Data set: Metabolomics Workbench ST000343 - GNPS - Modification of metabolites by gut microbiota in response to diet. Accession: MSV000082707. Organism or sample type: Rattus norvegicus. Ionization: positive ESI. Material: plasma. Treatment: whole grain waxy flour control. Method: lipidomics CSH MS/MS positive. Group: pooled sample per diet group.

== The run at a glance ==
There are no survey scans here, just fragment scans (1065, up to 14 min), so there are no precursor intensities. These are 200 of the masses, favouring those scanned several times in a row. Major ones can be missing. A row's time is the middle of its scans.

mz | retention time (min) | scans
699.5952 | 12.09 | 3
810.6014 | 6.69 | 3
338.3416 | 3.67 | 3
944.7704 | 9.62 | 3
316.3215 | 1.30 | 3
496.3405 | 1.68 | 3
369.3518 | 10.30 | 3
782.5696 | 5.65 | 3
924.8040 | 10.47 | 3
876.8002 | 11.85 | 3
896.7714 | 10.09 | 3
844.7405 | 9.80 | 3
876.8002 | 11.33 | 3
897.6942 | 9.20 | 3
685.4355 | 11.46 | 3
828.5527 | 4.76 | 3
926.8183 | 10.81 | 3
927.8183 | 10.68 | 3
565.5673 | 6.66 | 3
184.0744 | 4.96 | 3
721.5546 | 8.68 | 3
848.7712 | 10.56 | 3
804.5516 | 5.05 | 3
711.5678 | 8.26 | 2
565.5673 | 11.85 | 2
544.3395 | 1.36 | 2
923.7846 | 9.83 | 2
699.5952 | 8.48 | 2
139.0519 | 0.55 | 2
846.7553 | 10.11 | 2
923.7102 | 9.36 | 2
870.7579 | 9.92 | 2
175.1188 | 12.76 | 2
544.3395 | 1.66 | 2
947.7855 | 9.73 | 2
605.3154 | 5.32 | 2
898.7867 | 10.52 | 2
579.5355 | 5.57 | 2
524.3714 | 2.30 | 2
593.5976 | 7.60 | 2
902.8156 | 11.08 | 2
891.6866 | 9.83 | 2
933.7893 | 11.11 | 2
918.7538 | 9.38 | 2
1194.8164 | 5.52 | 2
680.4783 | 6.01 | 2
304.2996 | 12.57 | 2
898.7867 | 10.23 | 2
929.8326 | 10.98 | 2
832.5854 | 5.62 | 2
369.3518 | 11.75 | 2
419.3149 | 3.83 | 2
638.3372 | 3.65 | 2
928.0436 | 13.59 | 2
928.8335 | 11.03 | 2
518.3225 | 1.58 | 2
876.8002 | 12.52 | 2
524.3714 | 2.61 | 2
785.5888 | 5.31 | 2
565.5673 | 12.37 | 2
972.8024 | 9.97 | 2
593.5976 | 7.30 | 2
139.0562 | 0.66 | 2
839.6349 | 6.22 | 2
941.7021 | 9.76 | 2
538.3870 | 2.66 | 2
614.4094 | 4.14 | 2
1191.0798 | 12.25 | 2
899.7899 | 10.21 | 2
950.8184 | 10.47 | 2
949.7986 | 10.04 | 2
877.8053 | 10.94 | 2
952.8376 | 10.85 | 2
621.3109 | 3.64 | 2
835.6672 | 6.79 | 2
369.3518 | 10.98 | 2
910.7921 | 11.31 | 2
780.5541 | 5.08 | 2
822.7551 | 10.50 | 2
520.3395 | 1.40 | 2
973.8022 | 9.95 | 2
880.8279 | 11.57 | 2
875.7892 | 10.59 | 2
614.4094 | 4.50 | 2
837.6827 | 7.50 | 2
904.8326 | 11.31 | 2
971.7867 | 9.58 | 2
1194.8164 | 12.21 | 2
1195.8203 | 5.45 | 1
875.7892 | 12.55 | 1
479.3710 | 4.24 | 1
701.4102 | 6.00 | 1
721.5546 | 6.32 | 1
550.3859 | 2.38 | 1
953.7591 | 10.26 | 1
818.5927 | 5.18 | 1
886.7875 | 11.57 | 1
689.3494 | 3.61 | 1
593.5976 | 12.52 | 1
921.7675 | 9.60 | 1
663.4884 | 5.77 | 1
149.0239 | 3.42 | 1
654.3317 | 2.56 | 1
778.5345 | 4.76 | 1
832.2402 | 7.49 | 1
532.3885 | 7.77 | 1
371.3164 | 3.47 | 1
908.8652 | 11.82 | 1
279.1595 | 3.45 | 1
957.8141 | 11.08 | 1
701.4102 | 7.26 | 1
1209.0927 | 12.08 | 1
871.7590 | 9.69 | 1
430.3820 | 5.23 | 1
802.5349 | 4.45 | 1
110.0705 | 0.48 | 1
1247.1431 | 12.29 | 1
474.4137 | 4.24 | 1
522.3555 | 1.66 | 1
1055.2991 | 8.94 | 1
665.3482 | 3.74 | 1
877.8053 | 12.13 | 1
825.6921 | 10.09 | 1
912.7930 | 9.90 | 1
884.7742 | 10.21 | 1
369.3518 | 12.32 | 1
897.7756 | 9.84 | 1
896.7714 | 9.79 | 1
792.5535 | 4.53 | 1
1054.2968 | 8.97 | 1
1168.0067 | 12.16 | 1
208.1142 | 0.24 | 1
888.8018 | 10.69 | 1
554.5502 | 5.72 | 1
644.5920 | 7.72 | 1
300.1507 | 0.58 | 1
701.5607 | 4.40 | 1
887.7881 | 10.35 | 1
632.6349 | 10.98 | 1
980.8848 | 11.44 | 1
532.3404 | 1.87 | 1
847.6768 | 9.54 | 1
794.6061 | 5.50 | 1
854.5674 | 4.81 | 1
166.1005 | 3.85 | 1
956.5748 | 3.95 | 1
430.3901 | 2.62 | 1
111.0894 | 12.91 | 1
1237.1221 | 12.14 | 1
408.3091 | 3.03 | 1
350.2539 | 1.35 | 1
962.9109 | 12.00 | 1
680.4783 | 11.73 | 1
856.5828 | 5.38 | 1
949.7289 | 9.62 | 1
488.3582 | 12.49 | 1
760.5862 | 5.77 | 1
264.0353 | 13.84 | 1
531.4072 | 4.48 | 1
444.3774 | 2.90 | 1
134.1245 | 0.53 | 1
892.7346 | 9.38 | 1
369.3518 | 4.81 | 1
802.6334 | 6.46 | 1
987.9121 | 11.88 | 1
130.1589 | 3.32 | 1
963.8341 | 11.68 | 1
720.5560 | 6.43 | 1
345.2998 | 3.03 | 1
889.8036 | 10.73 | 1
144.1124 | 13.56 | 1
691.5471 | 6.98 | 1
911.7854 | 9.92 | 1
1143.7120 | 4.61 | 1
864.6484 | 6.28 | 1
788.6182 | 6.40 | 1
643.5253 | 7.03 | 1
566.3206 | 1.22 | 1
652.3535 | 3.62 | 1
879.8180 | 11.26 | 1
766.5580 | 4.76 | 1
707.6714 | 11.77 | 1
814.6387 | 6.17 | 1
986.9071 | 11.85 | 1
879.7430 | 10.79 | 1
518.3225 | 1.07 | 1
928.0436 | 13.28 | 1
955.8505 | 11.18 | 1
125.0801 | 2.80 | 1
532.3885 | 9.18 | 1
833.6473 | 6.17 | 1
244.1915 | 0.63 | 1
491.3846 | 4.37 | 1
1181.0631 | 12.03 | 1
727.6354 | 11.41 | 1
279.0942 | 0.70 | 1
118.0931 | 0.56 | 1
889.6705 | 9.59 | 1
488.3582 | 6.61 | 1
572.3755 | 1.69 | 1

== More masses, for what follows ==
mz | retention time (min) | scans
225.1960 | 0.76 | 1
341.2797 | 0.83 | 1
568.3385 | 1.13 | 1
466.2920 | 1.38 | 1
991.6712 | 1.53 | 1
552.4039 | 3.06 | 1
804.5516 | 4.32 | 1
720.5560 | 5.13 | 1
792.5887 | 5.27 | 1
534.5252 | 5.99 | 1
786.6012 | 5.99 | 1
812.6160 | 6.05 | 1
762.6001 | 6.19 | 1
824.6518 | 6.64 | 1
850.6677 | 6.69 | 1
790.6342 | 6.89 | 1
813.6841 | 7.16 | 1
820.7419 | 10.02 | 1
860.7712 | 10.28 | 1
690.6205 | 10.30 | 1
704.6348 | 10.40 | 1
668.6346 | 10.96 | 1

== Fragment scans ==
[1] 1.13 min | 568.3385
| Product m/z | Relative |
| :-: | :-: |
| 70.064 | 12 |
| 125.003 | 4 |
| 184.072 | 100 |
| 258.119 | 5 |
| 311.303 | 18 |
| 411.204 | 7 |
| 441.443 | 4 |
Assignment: Probably LPC 22:6, C30H50NO7P, as [M+H]+. A better scan would help confirm this. (p = 0.78).
Fragment ions: m/z 184.072 C5H15NO4P+; m/z 70.064 C4H8N+

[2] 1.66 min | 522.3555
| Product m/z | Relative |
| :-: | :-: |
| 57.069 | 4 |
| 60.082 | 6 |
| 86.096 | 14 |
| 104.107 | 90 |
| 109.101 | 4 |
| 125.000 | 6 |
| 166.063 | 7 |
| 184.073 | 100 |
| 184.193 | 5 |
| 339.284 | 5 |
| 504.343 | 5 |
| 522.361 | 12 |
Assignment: lysophosphatidylcholine; LPC 18:1; C26H52NO7P; [M+H]+.
Fragment ions: m/z 504.343 C26H51NO6P+ (H2O lost); m/z 184.073 C5H15NO4P+; m/z 166.063 C5H13NO3P+; m/z 125.000 C2H6O4P+; m/z 109.101 C8H13+; m/z 104.107 C5H14NO+; m/z 86.096 C5H12N+

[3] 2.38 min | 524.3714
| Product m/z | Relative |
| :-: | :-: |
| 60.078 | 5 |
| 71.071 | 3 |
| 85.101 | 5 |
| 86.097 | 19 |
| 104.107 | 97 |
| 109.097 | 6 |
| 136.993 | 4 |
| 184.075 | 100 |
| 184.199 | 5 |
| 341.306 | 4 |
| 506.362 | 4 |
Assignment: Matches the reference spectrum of LPC 18:0: C26H54NO7P, ion [M+H]+. The spectrum gives chain length, not branching or attachment site.
Fragment ions: m/z 184.075 C12H10NO+; m/z 104.107 C5H14NO+

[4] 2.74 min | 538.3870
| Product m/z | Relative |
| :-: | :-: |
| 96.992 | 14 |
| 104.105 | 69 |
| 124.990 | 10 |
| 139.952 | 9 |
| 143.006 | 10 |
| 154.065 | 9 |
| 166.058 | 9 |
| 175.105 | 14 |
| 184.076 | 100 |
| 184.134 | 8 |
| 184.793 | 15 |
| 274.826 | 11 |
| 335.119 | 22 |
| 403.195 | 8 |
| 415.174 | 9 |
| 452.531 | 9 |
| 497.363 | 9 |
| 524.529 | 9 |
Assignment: Probably LPC 19:0, C27H56NO7P, as [M+H]+. Much of the strong signal is not assigned to this ion.

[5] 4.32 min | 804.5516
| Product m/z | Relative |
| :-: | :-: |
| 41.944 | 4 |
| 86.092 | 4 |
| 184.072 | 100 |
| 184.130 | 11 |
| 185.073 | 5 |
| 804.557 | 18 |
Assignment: Lipid: PC 38:7 (C46H78NO8P, [M+H]+). Sum composition; the individual chains are not resolved.
Fragment ions: m/z 804.557 precursor

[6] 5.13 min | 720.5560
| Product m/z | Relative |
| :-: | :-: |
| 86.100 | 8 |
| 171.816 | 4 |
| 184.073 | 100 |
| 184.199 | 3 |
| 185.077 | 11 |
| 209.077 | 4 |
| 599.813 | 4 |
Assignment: phosphatidylcholine; PC 31:0; C39H78NO8P; [M+H]+. Only the total of carbons and double bonds is known.
Fragment ions: m/z 184.073 C5H15NO4P+

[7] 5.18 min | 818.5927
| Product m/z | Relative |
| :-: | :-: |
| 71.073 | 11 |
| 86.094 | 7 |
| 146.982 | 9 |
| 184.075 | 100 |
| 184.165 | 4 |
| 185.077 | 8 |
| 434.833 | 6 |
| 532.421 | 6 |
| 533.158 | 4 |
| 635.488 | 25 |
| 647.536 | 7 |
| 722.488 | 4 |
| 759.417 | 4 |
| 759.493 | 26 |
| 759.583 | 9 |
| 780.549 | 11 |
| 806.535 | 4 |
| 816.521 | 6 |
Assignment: Probably PC 36:2;O2, C44H84NO10P, as [M+H]+. (p = 0.75).
Fragment ions: m/z 647.536 C37H76O6P+ (C7H9NO4 lost); m/z 635.488 C38H67O7+; m/z 532.421 C29H58NO7+; m/z 184.075 C12H10NO+

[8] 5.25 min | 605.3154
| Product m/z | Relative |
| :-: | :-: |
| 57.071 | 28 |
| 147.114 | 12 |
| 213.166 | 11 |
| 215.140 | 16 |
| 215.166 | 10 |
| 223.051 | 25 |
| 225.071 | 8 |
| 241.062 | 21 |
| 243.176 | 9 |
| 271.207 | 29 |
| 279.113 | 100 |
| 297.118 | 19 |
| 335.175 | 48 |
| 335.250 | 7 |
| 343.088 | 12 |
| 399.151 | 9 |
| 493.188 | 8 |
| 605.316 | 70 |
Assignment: [M+H]+ of C33H50O6P2; best candidate, uncertain: Bis (2,4-di-tert-butylphenyl) pentaerythritol diphosphite, CC(C)(C)c1ccc(OP2OCC3(CO2)COP(Oc2ccc(C(C)(C)C)cc2C(C)(C)C)OC3)c(C(C)(C)C)c1. (p = 0.56). Likely class: Benzene and substituted derivatives. A better scan would help confirm this.
Fragment ions: m/z 605.316 precursor; m/z 493.188 C25H35O6P2+ (C8H16 lost); m/z 279.113 C15H20O3P+; m/z 223.051 C11H12O3P+
Chance of each structure for C33H50O6P2 [M+H]+: 0.56 Bis (2,4-di-tert-butylphenyl) pentaerythritol diphosphite, CC(C)(C)c1ccc(OP2OCC3(CO2)COP(Oc2ccc(C(C)(C)C)cc2C(C)(C)C)OC3)c(C(C)(C)C)c1; 0.04 CC(C)(C)c1ccc(C(C)(C)C)c(OP2OCC3(CO2)COP(Oc2cc(C(C)(C)C)ccc2C(C)(C)C)OC3)c1; 0.03 CC(C)(C)c1cccc(C(C)(C)C)c1OP1OCC2(CO1)COP(Oc1c(C(C)(C)C)cccc1C(C)(C)C)OC2; 0.37 other

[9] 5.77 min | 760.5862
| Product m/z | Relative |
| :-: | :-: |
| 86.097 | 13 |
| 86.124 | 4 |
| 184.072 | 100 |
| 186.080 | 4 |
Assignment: [M+H]+ of PC 34:1, C42H82NO8P (rule-based lipid annotation). Sum composition; the individual chains are not resolved.
Fragment ions: m/z 184.072 C5H15NO4P+; m/z 86.097 C5H12N+

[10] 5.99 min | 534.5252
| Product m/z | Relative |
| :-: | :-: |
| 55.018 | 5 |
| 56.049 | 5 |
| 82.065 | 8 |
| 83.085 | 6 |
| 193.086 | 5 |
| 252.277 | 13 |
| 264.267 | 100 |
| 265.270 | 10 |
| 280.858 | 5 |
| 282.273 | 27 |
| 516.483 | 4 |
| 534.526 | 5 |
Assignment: ceramide; Cer 18:1;O2/17:0; C35H69NO3; [M+H-H2O]+. Double-bond positions are not determined.
Fragment ions: m/z 534.526 precursor; m/z 264.267 C18H34N+; m/z 83.085 C6H11+; m/z 82.065 C5H8N+; m/z 56.049 C3H6N+; m/z 55.018 C3H3O+

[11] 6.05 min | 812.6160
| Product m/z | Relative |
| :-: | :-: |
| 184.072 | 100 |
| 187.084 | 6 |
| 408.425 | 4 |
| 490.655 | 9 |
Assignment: Lipid: PC 38:3 (C46H86NO8P, [M+H]+). Sum composition; the individual chains are not resolved.
Fragment ions: m/z 184.072 C5H15NO4P+

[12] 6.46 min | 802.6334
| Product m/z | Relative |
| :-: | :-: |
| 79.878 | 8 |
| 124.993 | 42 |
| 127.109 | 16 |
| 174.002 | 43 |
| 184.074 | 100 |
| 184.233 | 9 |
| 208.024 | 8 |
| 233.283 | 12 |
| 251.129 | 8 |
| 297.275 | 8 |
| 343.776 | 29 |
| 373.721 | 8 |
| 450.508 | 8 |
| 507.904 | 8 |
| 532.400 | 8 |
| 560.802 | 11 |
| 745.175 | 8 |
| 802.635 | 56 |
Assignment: Lipid: PC 37:1 (C45H88NO8P, [M+H]+). Sum composition; the individual chains are not resolved.
Fragment ions: m/z 802.635 precursor; m/z 208.024 C9H6NO5+

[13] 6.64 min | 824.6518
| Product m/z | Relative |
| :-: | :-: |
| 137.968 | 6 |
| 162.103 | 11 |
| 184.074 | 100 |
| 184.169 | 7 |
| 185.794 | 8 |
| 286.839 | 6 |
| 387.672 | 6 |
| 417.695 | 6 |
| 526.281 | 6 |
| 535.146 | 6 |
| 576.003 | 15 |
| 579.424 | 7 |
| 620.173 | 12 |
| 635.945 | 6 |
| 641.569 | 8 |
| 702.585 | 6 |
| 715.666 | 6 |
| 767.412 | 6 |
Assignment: ether phosphatidylcholine; PC O-40:4; C48H90NO7P; [M+H]+.
Fragment ions: m/z 184.169 C11H22NO+

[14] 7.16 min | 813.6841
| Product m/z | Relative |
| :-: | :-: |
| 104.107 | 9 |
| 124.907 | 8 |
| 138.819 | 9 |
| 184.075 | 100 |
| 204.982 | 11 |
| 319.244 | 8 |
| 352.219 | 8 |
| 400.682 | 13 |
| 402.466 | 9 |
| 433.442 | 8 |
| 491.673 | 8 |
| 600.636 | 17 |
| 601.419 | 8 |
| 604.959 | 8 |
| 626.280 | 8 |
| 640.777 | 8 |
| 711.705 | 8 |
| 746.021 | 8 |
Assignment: Probably SM 42:2;O2, C47H93N2O6P, as [M+H]+. (p = 0.77).
Fragment ions: m/z 184.075 C12H10NO+; m/z 104.107 C5H14NO+

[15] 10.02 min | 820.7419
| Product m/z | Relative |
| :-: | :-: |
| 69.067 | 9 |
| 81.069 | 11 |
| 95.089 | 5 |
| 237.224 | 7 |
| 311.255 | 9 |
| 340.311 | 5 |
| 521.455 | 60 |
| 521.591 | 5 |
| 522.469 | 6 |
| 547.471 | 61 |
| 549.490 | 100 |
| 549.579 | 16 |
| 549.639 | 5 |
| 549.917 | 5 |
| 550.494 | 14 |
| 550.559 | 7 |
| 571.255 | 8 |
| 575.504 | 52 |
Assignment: triacylglycerol; TG 48:2; C51H94O6; [M+NH4]+. Only the total of carbons and double bonds is known.
Fragment ions: m/z 575.504 C37H67O4+; m/z 547.471 C35H63O4+; m/z 521.455 C33H61O4+; m/z 81.069 C6H9+

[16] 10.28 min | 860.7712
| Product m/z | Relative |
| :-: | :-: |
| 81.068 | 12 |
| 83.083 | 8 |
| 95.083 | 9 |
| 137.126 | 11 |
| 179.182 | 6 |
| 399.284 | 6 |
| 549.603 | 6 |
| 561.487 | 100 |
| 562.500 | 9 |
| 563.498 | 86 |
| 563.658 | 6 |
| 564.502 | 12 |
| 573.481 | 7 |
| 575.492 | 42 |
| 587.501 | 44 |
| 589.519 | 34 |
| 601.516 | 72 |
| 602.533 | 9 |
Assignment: Level 3: TG 51:3 | C54H98O6 | [M+NH4]+.
Fragment ions: m/z 602.533 C35H72NO6+; m/z 601.516 C39H69O4+; m/z 589.519 C38H69O4+; m/z 587.501 C38H67O4+; m/z 562.500 C32H68NO6+; m/z 561.487 C36H65O4+

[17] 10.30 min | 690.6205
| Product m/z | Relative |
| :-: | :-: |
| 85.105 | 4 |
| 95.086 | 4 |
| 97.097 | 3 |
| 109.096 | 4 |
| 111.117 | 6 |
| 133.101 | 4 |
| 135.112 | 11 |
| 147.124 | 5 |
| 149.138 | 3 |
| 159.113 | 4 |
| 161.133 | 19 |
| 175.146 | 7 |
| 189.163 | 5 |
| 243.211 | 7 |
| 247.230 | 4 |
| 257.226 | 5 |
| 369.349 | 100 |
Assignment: Lipid: CE 20:4 (C47H76O2, [M+NH4]+). The chain is known only by its carbons and double bonds.
Fragment ions: m/z 257.226 C19H29+; m/z 189.163 C14H21+; m/z 111.117 C8H15+

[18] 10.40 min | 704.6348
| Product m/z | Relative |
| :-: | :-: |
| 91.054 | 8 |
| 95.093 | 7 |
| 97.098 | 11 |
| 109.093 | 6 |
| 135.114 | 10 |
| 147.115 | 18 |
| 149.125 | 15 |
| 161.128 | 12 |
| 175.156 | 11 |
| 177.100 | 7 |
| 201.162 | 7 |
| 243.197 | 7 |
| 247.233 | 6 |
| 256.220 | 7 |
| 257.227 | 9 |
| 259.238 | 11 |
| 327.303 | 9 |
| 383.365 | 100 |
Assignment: Likely SE 28:1/20:4, CCC=CCC=CCC=CCC=CCCCCCCC(=O)OC1CCC2(C)C(=CCC3C2CCC2(C)C(C(C)CCC(C)C(C)C)CCC32)C1 or a close isomer (C48H78O2, [M+NH4]+). (p = 0.75).
Fragment ions: m/z 383.365 C28H47+; m/z 327.303 C24H39+; m/z 91.054 C7H7+
Chance of each structure for C48H78O2 [M+NH4]+: 0.23 SE 28:1/20:4, CCC=CCC=CCC=CCC=CCCCCCCC(=O)OC1CCC2(C)C(=CCC3C2CCC2(C)C(C(C)CCC(C)C(C)C)CCC32)C1; 0.21 CCCCCC=CCC=CCC=CCCCCCCC(=O)OC1CCC2(C)C(=CCC3C2CCC2(C)C(C(C)C=CC(C)C(C)C)CCC32)C1; 0.08 CCC=CCC=CCC=CCC=CCCCCCC(=O)OC1CCC2(C)C(=CCC3C2CCC2(C)C(C(C)CCC(CC)C(C)C)CCC32)C1; 0.07 CCC=CCC=CCC=CCCCCCCCCC(=O)OC1CCC2(C)C(=CCC3C2CCC2(C)C(C(C)C=CC(CC)C(C)C)CCC32)C1; 0.41 other

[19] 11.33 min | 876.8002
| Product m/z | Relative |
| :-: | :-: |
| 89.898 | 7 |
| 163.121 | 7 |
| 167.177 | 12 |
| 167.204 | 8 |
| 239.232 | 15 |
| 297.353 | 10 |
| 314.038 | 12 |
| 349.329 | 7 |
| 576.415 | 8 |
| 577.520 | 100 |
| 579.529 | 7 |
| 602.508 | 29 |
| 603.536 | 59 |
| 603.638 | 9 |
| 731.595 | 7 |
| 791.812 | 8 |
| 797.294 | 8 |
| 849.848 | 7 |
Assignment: Level 3: TG 52:2 | C55H102O6 | [M+NH4]+.

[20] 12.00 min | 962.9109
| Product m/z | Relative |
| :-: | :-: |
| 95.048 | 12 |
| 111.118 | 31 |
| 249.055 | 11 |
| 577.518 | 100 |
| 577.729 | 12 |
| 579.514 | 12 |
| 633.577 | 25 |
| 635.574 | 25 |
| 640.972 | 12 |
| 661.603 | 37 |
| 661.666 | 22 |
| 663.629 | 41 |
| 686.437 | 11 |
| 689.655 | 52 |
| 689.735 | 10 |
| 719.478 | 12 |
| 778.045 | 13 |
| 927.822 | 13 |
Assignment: Lipid: TG 58:1 (C61H116O6, [M+NH4]+).
Fragment ions: m/z 663.629 C43H83O4+; m/z 577.518 C37H69O4+; m/z 95.048 C6H7O+

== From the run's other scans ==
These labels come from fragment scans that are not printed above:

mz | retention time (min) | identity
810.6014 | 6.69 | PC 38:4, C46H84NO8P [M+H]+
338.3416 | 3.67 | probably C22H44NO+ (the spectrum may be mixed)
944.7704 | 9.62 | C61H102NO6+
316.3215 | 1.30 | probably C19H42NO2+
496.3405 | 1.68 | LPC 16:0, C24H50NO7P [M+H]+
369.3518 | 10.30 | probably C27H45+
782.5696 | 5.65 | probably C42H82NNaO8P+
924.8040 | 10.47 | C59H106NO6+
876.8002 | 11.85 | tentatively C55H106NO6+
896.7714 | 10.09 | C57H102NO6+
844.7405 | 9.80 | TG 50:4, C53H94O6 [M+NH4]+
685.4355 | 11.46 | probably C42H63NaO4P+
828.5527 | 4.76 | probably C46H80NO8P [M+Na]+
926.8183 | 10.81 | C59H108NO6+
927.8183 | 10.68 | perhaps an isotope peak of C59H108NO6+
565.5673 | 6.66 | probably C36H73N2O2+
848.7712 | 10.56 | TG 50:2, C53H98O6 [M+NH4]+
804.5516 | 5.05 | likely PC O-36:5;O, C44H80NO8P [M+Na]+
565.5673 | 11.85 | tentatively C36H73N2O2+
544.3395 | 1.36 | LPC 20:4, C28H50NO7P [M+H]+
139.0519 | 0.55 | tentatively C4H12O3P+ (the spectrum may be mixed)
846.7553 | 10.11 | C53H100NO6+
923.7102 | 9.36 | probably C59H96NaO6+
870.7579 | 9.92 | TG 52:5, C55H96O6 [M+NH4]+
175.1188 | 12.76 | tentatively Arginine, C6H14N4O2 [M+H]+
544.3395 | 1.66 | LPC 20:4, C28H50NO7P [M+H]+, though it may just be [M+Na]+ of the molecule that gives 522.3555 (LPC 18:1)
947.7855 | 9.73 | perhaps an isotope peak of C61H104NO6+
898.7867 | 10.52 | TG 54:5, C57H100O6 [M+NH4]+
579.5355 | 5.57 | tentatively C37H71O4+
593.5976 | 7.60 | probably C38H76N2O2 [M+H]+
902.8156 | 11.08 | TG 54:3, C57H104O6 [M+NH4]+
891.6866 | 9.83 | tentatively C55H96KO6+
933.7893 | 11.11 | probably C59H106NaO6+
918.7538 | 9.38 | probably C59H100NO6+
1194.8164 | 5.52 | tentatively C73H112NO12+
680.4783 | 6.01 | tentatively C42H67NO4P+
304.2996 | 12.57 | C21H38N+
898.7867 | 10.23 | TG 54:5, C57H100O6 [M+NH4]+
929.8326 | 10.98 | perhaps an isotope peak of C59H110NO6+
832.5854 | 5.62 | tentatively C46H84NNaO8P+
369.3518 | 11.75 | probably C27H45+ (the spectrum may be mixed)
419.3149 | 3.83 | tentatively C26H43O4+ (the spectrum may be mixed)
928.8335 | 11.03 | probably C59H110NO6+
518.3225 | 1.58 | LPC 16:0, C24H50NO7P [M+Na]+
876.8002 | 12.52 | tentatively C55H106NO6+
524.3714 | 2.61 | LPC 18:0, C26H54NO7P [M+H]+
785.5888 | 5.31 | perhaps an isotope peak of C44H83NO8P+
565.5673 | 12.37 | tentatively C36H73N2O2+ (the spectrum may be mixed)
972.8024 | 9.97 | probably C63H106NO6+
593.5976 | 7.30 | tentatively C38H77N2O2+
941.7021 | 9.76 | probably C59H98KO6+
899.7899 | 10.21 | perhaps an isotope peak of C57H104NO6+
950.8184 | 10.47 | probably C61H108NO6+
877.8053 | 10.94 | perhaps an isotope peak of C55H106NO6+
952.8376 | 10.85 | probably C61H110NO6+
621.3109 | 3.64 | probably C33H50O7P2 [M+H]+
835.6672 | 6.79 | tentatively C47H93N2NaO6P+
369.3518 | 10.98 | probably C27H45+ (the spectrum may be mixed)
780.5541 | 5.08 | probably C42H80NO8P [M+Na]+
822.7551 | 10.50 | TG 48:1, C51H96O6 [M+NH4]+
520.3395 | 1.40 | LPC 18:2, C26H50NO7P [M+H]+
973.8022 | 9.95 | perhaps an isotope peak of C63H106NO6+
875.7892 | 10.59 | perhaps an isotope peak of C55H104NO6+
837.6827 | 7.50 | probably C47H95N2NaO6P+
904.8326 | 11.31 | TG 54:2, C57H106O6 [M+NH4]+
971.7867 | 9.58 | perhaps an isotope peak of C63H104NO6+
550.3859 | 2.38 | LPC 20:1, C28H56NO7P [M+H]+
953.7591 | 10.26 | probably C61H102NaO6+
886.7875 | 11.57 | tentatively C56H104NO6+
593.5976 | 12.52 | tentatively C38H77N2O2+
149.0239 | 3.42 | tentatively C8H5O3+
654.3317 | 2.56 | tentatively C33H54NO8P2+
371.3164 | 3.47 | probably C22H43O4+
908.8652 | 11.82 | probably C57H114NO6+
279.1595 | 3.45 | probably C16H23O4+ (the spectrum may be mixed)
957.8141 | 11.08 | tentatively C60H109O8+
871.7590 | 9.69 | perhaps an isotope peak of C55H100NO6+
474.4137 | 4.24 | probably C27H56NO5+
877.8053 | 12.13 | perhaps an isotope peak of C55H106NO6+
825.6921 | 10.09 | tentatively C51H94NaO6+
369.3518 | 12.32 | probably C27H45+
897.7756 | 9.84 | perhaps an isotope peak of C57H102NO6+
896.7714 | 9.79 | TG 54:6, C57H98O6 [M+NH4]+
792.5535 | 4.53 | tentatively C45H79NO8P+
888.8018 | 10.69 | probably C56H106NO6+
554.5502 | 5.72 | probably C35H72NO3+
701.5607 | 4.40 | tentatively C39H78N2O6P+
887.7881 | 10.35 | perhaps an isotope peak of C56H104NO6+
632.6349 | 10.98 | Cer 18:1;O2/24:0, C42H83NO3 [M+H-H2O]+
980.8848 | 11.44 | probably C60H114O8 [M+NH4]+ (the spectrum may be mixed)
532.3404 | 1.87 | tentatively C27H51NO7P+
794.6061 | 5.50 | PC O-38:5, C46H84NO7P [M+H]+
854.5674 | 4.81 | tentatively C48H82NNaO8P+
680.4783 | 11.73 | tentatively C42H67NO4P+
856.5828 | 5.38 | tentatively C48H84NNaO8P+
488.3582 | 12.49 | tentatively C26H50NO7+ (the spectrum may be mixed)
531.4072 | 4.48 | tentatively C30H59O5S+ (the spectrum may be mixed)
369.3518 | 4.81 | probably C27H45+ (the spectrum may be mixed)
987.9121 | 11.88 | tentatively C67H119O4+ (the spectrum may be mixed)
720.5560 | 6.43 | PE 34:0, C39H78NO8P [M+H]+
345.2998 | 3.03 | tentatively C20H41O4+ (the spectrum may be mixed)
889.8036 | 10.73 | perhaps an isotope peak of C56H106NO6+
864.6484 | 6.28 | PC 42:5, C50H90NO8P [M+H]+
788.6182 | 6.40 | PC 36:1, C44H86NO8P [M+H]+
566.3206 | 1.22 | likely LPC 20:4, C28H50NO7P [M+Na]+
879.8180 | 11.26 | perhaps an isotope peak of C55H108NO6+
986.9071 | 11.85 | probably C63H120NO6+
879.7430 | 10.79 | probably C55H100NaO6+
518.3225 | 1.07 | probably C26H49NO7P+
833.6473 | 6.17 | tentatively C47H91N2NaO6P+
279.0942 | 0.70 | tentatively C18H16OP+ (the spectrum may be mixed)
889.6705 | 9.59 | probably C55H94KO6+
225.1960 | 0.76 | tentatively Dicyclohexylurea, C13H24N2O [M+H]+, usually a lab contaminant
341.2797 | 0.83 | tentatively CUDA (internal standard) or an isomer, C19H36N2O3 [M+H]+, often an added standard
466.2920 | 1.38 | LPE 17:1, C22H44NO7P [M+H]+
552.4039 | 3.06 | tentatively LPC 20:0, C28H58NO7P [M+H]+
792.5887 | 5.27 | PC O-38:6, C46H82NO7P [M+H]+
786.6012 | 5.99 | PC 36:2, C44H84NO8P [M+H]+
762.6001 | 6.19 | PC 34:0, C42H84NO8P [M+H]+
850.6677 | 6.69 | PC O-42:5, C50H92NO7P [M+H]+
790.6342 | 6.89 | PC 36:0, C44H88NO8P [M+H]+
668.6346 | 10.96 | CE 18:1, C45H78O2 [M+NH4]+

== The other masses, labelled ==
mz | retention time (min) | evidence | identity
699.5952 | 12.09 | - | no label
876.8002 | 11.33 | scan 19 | TG 52:2, C55H102O6 [M+NH4]+
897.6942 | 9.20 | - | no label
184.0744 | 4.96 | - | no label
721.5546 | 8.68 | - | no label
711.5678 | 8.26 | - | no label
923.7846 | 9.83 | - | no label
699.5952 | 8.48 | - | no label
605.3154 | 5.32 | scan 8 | tentatively Bis (2,4-di-tert-butylphenyl) pentaerythritol diphosphite, C33H50O6P2 [M+H]+, usually a lab contaminant
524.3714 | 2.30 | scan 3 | putatively LPC 18:0, C26H54NO7P [M+H]+
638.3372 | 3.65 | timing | probably [M+NH4]+ of the molecule that gives 621.3109 (C33H50O7P2)
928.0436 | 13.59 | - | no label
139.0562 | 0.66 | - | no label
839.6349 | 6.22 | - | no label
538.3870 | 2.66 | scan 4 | likely LPC 19:0, C27H56NO7P [M+H]+ (the spectrum may be mixed)
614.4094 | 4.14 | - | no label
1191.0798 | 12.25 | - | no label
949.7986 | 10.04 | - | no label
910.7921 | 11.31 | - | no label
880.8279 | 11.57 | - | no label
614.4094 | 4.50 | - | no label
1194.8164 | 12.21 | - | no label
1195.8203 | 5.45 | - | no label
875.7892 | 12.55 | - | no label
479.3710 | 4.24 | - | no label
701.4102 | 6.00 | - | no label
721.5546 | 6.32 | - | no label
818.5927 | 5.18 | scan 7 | likely PC 36:2;O2, C44H84NO10P [M+H]+
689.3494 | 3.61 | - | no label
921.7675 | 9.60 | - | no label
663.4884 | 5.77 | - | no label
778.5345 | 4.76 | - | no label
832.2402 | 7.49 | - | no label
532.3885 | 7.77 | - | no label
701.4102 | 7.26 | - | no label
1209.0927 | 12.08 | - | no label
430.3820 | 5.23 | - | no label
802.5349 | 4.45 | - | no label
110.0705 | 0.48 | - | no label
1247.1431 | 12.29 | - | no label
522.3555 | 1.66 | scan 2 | LPC 18:1, C26H52NO7P [M+H]+
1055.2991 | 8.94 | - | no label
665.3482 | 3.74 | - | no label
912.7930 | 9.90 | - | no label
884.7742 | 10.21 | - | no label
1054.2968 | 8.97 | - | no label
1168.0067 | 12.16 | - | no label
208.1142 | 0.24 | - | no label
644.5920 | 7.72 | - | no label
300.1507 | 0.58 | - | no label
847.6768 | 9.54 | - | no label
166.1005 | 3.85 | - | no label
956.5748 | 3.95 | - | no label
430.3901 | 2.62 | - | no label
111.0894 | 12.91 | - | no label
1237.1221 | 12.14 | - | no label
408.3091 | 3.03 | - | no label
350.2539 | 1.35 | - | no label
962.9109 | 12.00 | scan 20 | TG 58:1, C61H116O6 [M+NH4]+
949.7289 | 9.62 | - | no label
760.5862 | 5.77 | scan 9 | PC 34:1, C42H82NO8P [M+H]+
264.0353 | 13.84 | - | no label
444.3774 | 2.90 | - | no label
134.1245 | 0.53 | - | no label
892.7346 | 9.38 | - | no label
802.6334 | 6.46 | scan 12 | PC 37:1, C45H88NO8P [M+H]+
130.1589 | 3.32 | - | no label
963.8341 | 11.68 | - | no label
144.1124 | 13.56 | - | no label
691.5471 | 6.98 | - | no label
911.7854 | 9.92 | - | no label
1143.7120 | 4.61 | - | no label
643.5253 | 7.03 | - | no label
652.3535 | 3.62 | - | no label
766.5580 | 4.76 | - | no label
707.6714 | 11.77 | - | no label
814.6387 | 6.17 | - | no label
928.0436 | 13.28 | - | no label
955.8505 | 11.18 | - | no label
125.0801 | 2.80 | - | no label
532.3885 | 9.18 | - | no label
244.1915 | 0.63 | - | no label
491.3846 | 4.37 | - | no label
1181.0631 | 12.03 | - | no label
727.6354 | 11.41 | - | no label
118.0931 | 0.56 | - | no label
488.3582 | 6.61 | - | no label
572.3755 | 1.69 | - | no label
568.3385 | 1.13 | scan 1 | likely LPC 22:6, C30H50NO7P [M+H]+
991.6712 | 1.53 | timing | probably [2M+H]+ of the molecule that gives 518.3225 (LPC 16:0)
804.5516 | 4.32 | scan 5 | PC 38:7, C46H78NO8P [M+H]+
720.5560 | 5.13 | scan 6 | PC 31:0, C39H78NO8P [M+H]+
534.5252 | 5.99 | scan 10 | Cer 18:1;O2/17:0, C35H69NO3 [M+H-H2O]+
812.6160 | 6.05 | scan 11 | PC 38:3, C46H86NO8P [M+H]+
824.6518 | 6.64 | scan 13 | PC O-40:4, C48H90NO7P [M+H]+
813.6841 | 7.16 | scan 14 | likely SM 42:2;O2, C47H93N2O6P [M+H]+
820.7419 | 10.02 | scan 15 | TG 48:2, C51H94O6 [M+NH4]+
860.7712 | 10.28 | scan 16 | TG 51:3, C54H98O6 [M+NH4]+
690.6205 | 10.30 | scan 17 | CE 20:4, C47H76O2 [M+NH4]+
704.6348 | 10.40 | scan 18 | likely SE 28:1/20:4 or an isomer, C48H78O2 [M+NH4]+

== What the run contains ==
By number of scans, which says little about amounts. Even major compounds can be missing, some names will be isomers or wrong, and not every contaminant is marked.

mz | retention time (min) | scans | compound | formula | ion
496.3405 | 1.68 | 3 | LPC 16:0 | C24H50NO7P | [M+H]+
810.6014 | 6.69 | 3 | PC 38:4 | C46H84NO8P | [M+H]+
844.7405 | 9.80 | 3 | TG 50:4 | C53H94O6 | [M+NH4]+
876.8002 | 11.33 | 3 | TG 52:2 | C55H102O6 | [M+NH4]+
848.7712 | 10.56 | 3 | TG 50:2 | C53H98O6 | [M+NH4]+
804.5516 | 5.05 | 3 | likely PC O-36:5;O | C44H80NO8P | [M+Na]+
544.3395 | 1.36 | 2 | LPC 20:4 | C28H50NO7P | [M+H]+
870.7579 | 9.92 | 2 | TG 52:5 | C55H96O6 | [M+NH4]+
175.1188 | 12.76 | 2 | tentatively Arginine | C6H14N4O2 | [M+H]+
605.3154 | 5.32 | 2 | tentatively Bis (2,4-di-tert-butylphenyl) pentaerythritol diphosphite, usually a lab contaminant | C33H50O6P2 | [M+H]+
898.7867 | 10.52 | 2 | TG 54:5 | C57H100O6 | [M+NH4]+
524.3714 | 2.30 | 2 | putatively LPC 18:0 | C26H54NO7P | [M+H]+
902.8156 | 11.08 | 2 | TG 54:3 | C57H104O6 | [M+NH4]+
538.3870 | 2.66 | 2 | likely LPC 19:0 (the spectrum may be mixed) | C27H56NO7P | [M+H]+
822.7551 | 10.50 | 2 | TG 48:1 | C51H96O6 | [M+NH4]+
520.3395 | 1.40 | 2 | LPC 18:2 | C26H50NO7P | [M+H]+
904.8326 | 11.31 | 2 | TG 54:2 | C57H106O6 | [M+NH4]+
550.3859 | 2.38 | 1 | LPC 20:1 | C28H56NO7P | [M+H]+
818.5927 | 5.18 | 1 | likely PC 36:2;O2 | C44H84NO10P | [M+H]+
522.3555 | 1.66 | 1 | LPC 18:1 | C26H52NO7P | [M+H]+
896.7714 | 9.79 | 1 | TG 54:6 | C57H98O6 | [M+NH4]+
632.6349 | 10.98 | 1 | Cer 18:1;O2/24:0 | C42H83NO3 | [M+H-H2O]+
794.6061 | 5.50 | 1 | PC O-38:5 | C46H84NO7P | [M+H]+
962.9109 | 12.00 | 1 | TG 58:1 | C61H116O6 | [M+NH4]+
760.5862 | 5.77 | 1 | PC 34:1 | C42H82NO8P | [M+H]+
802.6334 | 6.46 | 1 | PC 37:1 | C45H88NO8P | [M+H]+
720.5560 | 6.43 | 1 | PE 34:0 | C39H78NO8P | [M+H]+
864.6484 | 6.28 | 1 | PC 42:5 | C50H90NO8P | [M+H]+
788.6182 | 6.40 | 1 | PC 36:1 | C44H86NO8P | [M+H]+
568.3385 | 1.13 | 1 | likely LPC 22:6 | C30H50NO7P | [M+H]+
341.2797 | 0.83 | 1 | tentatively CUDA (internal standard) or an isomer, often an added standard | C19H36N2O3 | [M+H]+
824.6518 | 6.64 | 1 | PC O-40:4 | C48H90NO7P | [M+H]+
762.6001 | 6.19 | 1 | PC 34:0 | C42H84NO8P | [M+H]+
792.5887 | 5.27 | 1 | PC O-38:6 | C46H82NO7P | [M+H]+
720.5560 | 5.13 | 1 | PC 31:0 | C39H78NO8P | [M+H]+
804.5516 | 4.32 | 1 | PC 38:7 | C46H78NO8P | [M+H]+
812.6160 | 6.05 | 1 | PC 38:3 | C46H86NO8P | [M+H]+
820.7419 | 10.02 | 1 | TG 48:2 | C51H94O6 | [M+NH4]+
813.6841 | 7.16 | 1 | likely SM 42:2;O2 | C47H93N2O6P | [M+H]+
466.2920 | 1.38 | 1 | LPE 17:1 | C22H44NO7P | [M+H]+
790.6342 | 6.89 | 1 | PC 36:0 | C44H88NO8P | [M+H]+
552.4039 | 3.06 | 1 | tentatively LPC 20:0 | C28H58NO7P | [M+H]+
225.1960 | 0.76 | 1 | tentatively Dicyclohexylurea, usually a lab contaminant | C13H24N2O | [M+H]+
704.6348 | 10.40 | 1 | likely SE 28:1/20:4 or an isomer | C48H78O2 | [M+NH4]+
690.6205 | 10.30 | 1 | CE 20:4 | C47H76O2 | [M+NH4]+
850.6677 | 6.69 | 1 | PC O-42:5 | C50H92NO7P | [M+H]+
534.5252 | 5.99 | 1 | Cer 18:1;O2/17:0 | C35H69NO3 | [M+H-H2O]+
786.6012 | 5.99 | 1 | PC 36:2 | C44H84NO8P | [M+H]+
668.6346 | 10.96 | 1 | CE 18:1 | C45H78O2 | [M+NH4]+
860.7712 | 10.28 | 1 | TG 51:3 | C54H98O6 | [M+NH4]+